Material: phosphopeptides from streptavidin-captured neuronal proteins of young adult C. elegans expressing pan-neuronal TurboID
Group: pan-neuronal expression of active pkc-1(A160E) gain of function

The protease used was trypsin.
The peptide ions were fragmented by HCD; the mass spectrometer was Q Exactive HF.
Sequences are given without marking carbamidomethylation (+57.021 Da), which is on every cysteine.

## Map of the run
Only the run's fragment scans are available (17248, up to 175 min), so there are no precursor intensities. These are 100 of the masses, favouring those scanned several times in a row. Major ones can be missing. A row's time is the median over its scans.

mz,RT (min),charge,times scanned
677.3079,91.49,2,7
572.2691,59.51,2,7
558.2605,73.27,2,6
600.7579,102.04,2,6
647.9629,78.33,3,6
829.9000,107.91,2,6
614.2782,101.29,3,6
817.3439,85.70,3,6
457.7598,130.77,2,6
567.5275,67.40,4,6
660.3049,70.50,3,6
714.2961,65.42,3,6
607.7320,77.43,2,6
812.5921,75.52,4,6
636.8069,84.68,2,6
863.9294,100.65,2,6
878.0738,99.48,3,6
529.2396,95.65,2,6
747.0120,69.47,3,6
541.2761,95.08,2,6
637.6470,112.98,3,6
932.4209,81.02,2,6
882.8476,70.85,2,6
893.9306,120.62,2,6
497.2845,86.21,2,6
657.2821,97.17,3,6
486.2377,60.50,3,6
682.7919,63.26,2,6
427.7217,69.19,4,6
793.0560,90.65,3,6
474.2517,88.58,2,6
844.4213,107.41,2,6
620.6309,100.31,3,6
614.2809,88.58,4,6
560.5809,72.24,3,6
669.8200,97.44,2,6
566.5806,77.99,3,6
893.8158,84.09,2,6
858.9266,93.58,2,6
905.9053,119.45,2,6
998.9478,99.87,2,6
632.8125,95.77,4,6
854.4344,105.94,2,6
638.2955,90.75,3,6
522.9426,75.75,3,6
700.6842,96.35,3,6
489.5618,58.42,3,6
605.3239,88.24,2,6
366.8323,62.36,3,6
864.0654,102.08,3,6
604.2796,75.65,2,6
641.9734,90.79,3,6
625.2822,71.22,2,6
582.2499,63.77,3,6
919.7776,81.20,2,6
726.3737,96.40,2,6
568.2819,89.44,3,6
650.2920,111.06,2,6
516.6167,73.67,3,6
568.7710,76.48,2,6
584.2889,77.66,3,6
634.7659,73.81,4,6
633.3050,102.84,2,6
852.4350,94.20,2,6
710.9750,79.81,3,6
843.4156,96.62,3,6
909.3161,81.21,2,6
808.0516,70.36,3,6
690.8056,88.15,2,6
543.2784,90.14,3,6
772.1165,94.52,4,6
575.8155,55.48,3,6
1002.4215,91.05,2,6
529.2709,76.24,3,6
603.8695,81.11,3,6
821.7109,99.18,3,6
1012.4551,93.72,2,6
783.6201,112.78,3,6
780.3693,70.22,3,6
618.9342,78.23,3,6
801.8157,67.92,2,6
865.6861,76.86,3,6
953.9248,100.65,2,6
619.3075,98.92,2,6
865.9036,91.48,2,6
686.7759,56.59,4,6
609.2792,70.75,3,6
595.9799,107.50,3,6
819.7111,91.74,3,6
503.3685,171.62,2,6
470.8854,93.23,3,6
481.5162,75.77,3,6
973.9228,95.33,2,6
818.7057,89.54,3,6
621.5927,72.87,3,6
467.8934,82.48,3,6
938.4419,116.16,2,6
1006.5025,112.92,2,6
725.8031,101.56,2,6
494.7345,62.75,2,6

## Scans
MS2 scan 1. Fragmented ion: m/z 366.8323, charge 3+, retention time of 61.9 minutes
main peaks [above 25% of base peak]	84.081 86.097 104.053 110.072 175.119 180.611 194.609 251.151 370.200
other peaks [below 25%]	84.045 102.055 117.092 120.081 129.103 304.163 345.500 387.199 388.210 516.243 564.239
Putative IDs:
1. HLHM[+15.9949]EMER (prob. 85%)
2. HLHMEM[+15.9949]ER (prob. 15%)
Fragment matches (first sequence): 84.045: imm E-H2O; 86.097: imm L/I; 102.055: imm E; 104.053: imm M; 110.072: imm H; 175.119: y1; 194.609: b3 2+; 251.151: b2; 304.163: y2; 345.500: p-CH4SO 3+; 370.200: b3-H2O; 388.210: b3

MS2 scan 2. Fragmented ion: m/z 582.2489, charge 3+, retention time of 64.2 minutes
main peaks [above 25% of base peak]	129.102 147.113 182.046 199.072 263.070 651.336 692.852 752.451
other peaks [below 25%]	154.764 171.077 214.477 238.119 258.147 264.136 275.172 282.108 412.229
Putative IDs:
1. DM[+15.9949]T[+79.9663]PGEHELQVHQK (prob. 90%)
Fragment matches: 129.102: y1-H2O; 147.113: y1; 199.072: b2-CH4SO; 258.147: y2-NH3; 263.070: b2; 275.172: y2; 412.229: y3; 651.336: y11 2+; 692.852: y12-H3PO4 2+; 752.451: y6

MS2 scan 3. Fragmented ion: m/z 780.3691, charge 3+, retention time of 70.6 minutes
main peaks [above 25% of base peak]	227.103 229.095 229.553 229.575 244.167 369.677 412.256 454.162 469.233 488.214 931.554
Putative IDs:
1. SANNTPELEPGAEPPQKS[+79.9663]PAPK (prob. 40%)
2. SANNT[+79.9663]PELEPGAEPPQKSPAPK (prob. 10%)
3. S[+79.9663]ANNTPELEPGAEPPQKSPAPK (prob. 5%)
Fragment matches (first sequence): 244.167: y2; 412.256: y4; 469.233: int(PELE); 488.214: b5; 931.554: y9-H3PO4

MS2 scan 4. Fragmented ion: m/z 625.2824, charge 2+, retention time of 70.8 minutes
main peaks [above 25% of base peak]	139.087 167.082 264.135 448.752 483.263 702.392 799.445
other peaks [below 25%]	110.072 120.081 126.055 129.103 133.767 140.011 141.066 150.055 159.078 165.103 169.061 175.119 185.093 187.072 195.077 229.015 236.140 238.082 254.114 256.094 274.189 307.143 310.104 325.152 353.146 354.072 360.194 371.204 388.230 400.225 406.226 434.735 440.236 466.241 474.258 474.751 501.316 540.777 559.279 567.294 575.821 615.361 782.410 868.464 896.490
Putative IDs:
1. ADS[+79.9663]PPSNLNVR (prob. 99%)
Fragment matches: 159.078: a2; 167.082: int(PS-H2O); 169.061: b2-H2O; 175.119: y1; 185.093: int(PS); 187.072: b2; 256.094: b3-H3PO4; 274.189: y2; 353.146: b4-H3PO4; 354.072: b3; 371.204: y3-NH3; 388.230: y3; 400.225: y7 2+; 440.236: y8-NH3 2+; 448.752: y8 2+; 483.263: y9-H3PO4 2+; 501.316: y4; 540.777: y10-H3PO4 2+; 615.361: y5; 702.392: y6; 799.445: y7; 896.490: y8

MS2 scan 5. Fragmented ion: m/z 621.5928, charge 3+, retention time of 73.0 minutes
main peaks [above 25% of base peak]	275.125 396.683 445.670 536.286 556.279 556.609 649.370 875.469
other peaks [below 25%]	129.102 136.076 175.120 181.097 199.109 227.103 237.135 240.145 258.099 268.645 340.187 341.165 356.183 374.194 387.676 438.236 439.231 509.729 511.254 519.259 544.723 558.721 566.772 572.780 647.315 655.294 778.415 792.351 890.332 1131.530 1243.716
Putative IDs:
1. HHVHS[+79.9663]ET[+79.9663]PELPYTR (prob. 99%)
Fragment matches: 136.076: imm Y; 175.120: y1; 199.109: int(PE-CO); 227.103: int(PE); 237.135: int(HV); 268.645: y4 2+; 275.125: b2; 340.187: int(PEL); 356.183: b3-H2O; 374.194: b3; 438.236: y7 2+; 439.231: y3; 445.670: b7-H3PO4 2+; 511.254: b4; 519.259: y4-NH3; 536.286: y4; 558.721: b9-H3PO4 2+; 649.370: y5; 778.415: y6; 875.469: y7; 890.332: b7-H3PO4

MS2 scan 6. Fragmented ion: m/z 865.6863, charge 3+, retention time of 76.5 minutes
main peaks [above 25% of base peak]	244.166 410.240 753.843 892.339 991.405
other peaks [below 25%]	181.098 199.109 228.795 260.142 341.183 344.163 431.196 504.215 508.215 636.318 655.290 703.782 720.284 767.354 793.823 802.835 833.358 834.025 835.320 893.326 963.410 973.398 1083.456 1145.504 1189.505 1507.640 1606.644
Putative IDs:
1. KMEDSEDGVPTYCSNDMKPS[+79.9663]PK (prob. 99%)
Fragment matches: 181.098: int(PT-H2O); 199.109: int(PT); 244.166: y2; 260.142: b2; 410.240: y4-H3PO4; 504.215: b4; 508.215: y4; 636.318: y5; 703.782: y11 2+; 720.284: b6; 753.843: y13-H3PO4 2+; 767.354: y6; 793.823: y13-H2O 2+; 802.835: y13 2+; 835.320: b7; 892.339: b8; 963.410: a9; 973.398: b9-H2O; 991.405: b9; 1083.456: y9; 1145.504: y10-H3PO4; 1189.505: b11

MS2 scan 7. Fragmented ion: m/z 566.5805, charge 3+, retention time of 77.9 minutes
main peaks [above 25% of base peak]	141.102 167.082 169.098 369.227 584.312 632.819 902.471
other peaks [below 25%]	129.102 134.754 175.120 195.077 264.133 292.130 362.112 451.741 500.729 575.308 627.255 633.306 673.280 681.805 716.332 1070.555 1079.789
Putative IDs:
1. APPS[+79.9663]PPAPVMHS[+79.9663]PPR (prob. 99%)
Fragment matches: 141.102: a2; 169.098: b2; 175.120: y1; 362.112: int(PPS[+79.9663]); 369.227: y3; 451.741: y8-H3PO4 2+; 500.729: y8 2+; 575.308: y5-H3PO4; 584.312: y11-H3PO4 2+; 627.255: b6; 633.306: y11 2+; 673.280: y5; 716.332: y13-H3PO4 2+; 902.471: y8-H3PO4; 1070.555: y10-H3PO4

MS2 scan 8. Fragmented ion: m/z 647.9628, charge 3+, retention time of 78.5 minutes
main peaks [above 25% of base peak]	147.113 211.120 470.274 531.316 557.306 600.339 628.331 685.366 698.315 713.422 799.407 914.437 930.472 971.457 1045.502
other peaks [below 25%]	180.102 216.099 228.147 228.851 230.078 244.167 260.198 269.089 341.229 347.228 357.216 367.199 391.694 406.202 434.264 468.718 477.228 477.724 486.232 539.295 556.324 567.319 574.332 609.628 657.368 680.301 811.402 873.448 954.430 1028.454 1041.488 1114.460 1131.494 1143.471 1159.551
Putative IDs:
1. ARLESQNDGCLS[+79.9663]PSSLK (prob. 99%)
Fragment matches: 147.113: y1; 211.120: b2-NH3; 216.099: int(SQ); 228.147: b2; 230.078: int(ND); 260.198: y2; 341.229: b3; 347.228: y3; 357.216: y7-H3PO4 2+; 391.694: b7-NH3 2+; 406.202: y7 2+; 434.264: y4; 470.274: b4; 477.228: b9-H2O 2+; 477.724: b9-NH3 2+; 486.232: b9 2+; 531.316: y5; 539.295: b5-H2O; 557.306: b5; 600.339: y6-H3PO4; 657.368: a6; 680.301: y6-H2O; 685.366: b6; 698.315: y6; 713.422: y7-H3PO4; 799.407: b7; 811.402: y7; 873.448: y8-H3PO4; 914.437: b8; 930.472: y9-H3PO4; 954.430: b9-NH3; 971.457: b9; 1028.454: y9; 1045.502: y10-H3PO4; 1114.460: b10-NH3; 1131.494: b10; 1143.471: y10; 1159.551: y11-H3PO4

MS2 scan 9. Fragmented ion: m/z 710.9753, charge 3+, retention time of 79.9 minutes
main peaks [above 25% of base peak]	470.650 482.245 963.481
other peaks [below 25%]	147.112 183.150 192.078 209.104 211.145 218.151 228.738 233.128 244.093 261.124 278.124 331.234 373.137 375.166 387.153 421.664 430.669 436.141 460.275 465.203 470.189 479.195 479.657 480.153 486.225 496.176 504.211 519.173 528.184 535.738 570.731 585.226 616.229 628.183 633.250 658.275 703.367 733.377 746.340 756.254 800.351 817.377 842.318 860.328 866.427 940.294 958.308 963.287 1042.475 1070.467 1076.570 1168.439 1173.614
Putative IDs:
1. AHS[+79.9663]HDQDSPLPYNEEIAK (prob. 99%)
Fragment matches: 147.112: y1; 183.150: int(PL-CO); 209.104: b2; 211.145: int(PL); 218.151: y2; 233.128: int(PY-CO); 244.093: int(DQ); 261.124: int(PY); 278.124: b3-H3PO4; 331.234: y3; 373.137: int(NEE); 375.166: int(PYN); 387.153: b7-H3PO4 2+; 430.669: b8-H3PO4 2+; 436.141: b7 2+; 460.275: y4; 470.650: b8-H2O 2+; 479.195: b9-H3PO4 2+; 479.657: b8 2+; 482.245: y8 2+; 496.176: int(HDQD); 504.211: int(PYNE); 519.173: b9-H2O 2+; 528.184: b9 2+; 535.738: b10-H3PO4 2+; 628.183: b5; 633.250: b11 2+; 658.275: b6-H3PO4; 703.367: y6; 746.340: int(PYNEEI); 756.254: b6; 860.328: b8-H3PO4; 866.427: y7; 940.294: b8-H2O; 958.308: b8; 963.481: y8; 1070.467: b10-H3PO4; 1076.570: y9; 1168.439: b10; 1173.614: y10

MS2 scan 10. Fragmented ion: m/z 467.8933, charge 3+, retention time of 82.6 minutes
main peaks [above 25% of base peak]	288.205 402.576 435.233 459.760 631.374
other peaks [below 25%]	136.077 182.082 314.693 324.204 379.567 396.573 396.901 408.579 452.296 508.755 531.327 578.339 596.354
Putative IDs:
1. RIS[+79.9663]LGS[+79.9663]PKDLR (prob. 90%)
Fragment matches: 288.205: y2; 314.693: y5 2+; 435.233: p-H3PO4 3+; 452.296: b4-H3PO4; 508.755: b9-H3PO4 2+; 531.327: y4

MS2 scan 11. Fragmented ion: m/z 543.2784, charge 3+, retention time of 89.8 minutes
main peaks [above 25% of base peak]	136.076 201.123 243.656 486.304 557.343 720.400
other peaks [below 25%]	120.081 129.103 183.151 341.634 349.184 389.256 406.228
Putative IDs:
1. KDS[+79.9663]RDLLYAPITR (prob. 99%)
Fragment matches: 136.076: imm Y; 243.656: y4 2+; 341.634: b5 2+; 349.184: b6-H3PO4 2+; 389.256: y3; 486.304: y4; 557.343: y5; 720.400: y6

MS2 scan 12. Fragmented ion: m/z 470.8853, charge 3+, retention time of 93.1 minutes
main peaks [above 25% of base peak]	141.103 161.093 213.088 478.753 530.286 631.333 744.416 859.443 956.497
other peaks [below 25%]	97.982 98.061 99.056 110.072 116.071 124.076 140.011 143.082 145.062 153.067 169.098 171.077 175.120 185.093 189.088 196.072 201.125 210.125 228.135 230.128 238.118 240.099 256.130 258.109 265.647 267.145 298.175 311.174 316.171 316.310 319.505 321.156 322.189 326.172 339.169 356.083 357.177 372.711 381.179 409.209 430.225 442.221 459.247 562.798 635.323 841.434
Putative IDs:
1. TSS[+79.9663]VPDLTAHFR (prob. 95%)
Fragment matches: 110.072: imm H; 161.093: a2; 171.077: b2-H2O; 175.120: y1; 185.093: int(PD-CO); 189.088: b2; 213.088: int(PD); 230.128: y3 2+; 258.109: b3-H3PO4; 265.647: y4 2+; 316.171: y5 2+; 322.189: y2; 326.172: int(PDL); 356.083: b3; 357.177: b4-H3PO4; 372.711: y6 2+; 430.225: y7 2+; 442.221: y3-NH3; 459.247: y3; 478.753: y8 2+; 530.286: y4; 562.798: y10-H3PO4 2+; 631.333: y5; 744.416: y6; 841.434: y7-H2O; 859.443: y7; 956.497: y8

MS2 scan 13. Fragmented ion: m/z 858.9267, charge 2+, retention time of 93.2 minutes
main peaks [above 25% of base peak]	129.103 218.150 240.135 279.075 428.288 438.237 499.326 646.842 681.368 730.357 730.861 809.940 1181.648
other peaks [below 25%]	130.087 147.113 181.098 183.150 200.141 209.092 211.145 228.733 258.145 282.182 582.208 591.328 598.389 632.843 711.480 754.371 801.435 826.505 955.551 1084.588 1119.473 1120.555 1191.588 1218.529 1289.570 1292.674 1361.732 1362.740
Putative IDs:
1. KEPT[+79.9663]PEEDLVAPLAK (prob. 99%)
Fragment matches: 129.103: y1-H2O; 130.087: y1-NH3; 147.113: y1; 183.150: int(PL-CO); 200.141: y2-H2O; 211.145: int(PL); 218.150: y2; 240.135: b2-H2O; 258.145: b2; 279.075: int(PT[+79.9663]); 282.182: int(APL); 428.288: y4; 438.237: b4-H3PO4; 499.326: y5; 591.328: y11 2+; 598.389: y6; 632.843: y12-H3PO4 2+; 681.368: y13-H3PO4 2+; 711.480: y7; 730.357: y13 2+; 730.861: y13 2+ isotope; 809.940: p-H3PO4 2+; 826.505: y8; 955.551: y9; 1084.588: y10; 1119.473: b9; 1120.555: b10-H3PO4; 1181.648: y11; 1191.588: b11-H3PO4; 1218.529: b10; 1289.570: b11; 1361.732: y13-H3PO4; 1362.740: y13-H3PO4 isotope

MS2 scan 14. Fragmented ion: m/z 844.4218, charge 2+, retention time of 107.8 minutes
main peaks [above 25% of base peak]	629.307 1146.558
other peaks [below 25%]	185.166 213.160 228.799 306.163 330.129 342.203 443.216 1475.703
Putative IDs:
1. VIEEAPSSFVPPEMR (prob. 90%)
Fragment matches: 185.166: a2; 213.160: b2; 306.163: y2; 330.129: int(EEA); 342.203: b3; 443.216: int(IEEA); 629.307: y5; 1146.558: y10; 1475.703: y13

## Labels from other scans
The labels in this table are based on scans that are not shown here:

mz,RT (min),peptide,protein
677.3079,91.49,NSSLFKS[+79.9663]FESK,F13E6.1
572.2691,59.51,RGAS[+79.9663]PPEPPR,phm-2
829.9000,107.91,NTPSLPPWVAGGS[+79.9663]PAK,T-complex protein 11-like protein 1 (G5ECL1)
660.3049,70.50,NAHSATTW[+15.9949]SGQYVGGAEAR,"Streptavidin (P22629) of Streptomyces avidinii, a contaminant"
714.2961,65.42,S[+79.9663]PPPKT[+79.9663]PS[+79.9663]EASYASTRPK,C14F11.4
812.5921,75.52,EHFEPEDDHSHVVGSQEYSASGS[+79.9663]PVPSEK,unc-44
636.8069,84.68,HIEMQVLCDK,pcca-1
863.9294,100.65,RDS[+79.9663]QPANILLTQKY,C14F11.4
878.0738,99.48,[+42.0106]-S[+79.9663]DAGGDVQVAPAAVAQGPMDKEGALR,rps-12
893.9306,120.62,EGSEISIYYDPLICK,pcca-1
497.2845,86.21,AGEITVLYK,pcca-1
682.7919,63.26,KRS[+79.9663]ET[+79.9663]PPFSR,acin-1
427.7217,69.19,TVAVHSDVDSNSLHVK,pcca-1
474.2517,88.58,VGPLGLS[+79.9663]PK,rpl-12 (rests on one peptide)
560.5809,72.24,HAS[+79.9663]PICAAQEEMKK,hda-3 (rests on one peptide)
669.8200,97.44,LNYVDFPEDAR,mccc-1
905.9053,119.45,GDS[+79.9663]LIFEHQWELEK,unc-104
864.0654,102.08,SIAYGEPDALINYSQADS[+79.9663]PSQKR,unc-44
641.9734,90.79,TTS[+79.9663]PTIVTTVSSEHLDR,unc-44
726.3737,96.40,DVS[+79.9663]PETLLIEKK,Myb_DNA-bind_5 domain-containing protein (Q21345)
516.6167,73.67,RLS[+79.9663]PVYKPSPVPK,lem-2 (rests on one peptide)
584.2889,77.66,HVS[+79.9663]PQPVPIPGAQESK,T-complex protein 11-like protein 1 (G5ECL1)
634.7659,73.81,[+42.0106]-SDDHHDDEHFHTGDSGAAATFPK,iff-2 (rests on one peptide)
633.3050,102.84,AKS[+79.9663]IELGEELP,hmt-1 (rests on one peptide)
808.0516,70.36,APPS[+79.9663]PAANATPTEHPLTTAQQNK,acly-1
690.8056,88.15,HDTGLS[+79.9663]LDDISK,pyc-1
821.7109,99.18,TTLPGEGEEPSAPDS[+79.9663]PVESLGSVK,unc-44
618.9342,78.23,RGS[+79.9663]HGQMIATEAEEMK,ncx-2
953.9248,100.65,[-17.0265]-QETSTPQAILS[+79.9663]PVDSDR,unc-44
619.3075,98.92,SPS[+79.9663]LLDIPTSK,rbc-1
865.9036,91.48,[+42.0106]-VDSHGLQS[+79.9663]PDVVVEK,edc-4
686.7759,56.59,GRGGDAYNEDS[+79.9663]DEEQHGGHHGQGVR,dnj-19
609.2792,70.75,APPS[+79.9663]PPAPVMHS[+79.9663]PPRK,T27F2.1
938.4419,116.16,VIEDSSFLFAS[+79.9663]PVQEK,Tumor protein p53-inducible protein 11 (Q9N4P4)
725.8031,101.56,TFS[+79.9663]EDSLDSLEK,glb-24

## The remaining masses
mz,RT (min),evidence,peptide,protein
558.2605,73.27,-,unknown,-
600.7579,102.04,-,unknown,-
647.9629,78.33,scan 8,ARLESQNDGCLS[+79.9663]PSSLK,ampd-1
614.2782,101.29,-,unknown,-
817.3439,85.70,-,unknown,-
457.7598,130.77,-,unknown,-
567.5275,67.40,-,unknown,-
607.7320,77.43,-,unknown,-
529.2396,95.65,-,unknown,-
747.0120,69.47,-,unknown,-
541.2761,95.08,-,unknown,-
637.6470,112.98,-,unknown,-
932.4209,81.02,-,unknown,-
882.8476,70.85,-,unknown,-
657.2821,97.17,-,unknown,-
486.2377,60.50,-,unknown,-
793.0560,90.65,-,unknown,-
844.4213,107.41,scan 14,VIEEAPSSFVPPEMR,pcca-1
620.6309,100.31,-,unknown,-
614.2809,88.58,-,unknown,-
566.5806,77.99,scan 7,APPS[+79.9663]PPAPVMHS[+79.9663]PPR,T27F2.1
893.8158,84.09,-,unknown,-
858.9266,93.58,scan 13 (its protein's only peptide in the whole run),KEPT[+79.9663]PEEDLVAPLAK,erfa-3 (rests on one peptide)
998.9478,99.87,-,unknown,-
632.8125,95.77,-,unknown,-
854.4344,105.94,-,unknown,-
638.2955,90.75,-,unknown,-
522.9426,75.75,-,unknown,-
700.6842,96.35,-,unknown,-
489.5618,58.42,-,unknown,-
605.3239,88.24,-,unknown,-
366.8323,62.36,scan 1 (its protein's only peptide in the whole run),HLHM[+15.9949]EMER (site uncertain),rpl-9 (rests on one peptide)
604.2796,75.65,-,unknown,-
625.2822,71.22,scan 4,ADS[+79.9663]PPSNLNVR,pld-1
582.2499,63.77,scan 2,DM[+15.9949]T[+79.9663]PGEHELQVHQK,"Dynein heavy chain 1, axonemal (U4PEX3)"
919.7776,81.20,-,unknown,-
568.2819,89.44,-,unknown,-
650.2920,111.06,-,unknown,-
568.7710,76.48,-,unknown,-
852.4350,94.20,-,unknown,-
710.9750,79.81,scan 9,AHS[+79.9663]HDQDSPLPYNEEIAK,dyci-1
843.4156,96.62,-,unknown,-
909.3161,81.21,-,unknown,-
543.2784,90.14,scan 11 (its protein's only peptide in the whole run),KDS[+79.9663]RDLLYAPITR,srgp-1 (rests on one peptide)
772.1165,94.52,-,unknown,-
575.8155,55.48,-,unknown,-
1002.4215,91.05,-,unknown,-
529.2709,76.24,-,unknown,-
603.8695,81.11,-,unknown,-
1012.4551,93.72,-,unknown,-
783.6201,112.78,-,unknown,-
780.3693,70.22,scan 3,SANNTPELEPGAEPPQKS[+79.9663]PAPK (only a guess),"itsn-1, if the peptide is right"
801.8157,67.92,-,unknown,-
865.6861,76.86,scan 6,KMEDSEDGVPTYCSNDMKPS[+79.9663]PK,unc-16
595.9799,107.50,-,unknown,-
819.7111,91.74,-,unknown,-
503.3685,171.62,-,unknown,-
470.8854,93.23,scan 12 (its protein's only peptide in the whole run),TSS[+79.9663]VPDLTAHFR,Uncharacterized protein (A5Z2W3) (rests on one peptide)
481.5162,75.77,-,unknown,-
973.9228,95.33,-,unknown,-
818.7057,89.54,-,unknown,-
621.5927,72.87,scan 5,HHVHS[+79.9663]ET[+79.9663]PELPYTR,cnp-2
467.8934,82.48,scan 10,RIS[+79.9663]LGS[+79.9663]PKDLR,Enoyl reductase (ER) domain-containing protein (Q23624)
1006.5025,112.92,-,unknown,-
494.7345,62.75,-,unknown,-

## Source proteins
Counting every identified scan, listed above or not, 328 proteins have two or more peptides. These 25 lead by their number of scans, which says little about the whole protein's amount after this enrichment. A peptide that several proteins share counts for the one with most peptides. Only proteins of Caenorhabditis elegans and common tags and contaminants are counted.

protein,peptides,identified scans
"AO13 ankyrin (unc-44, Q17343)",82,423
"Propionyl-CoA carboxylase alpha chain, mitochondrial (pcca-1, Q19842)",29,175
"Calcineurin-interacting protein 2 (cnp-2, Q9U2D6)",18,76
"AIP3 domain-containing protein (C14F11.4, B3WFT8)",9,74
"Pyruvate carboxylase 1 (pyc-1, O17732)",19,67
"Streptavidin (P22629, Streptomyces avidinii), a common contaminant",7,61
"Methylcrotonoyl-CoA carboxylase subunit alpha, mitochondrial (mccc-1, O45430)",20,60
"Large ribosomal subunit protein uL10 (rplp-0, Q93572)",2,49
"Small ribosomal subunit protein eS12 (rps-12, P49196)",2,42
"Protein clarinet (cla-1, W6RTA4)",12,37
"JNK-interacting protein (unc-16, P34609)",6,35
"Moesin/ezrin/radixin homolog 1 (frm-1, G5EEG8)",14,33
"Intersectin-1 (itsn-1, A0A0K3AS36)",7,31
"RAVE complex protein Rav1 C-terminal domain-containing protein (rbc-1, A0A4V0IKJ4)",7,30
"DNA topoisomerase 2 top-2 (top-2, Q23670)",5,30
"Oxidation resistance protein 1 (lmd-3, H2L003)",10,28
"Kinesin-like protein unc-104 (unc-104, P23678)",9,26
"Nucleolar protein 16 (CELE_F49E2.5, A0A4V0IKJ7)",6,26
"RIIa domain-containing protein (CELE_F39H12.3, Q20199)",5,26
"Intermediate Filament Organize (ifo-1, Q20330)",10,25
"Transmembrane protein (nrsn-1, O61906)",5,24
"Pyruvate kinase (pyk-1, O17836)",2,23
"High mobility group protein hmg-12 (hmg-12, G5EDQ2)",10,22
"Uncharacterized protein F15G9.1 (F15G9.1, Q10033)",5,22
"Protein lin-10 (lin-10, O17583)",7,21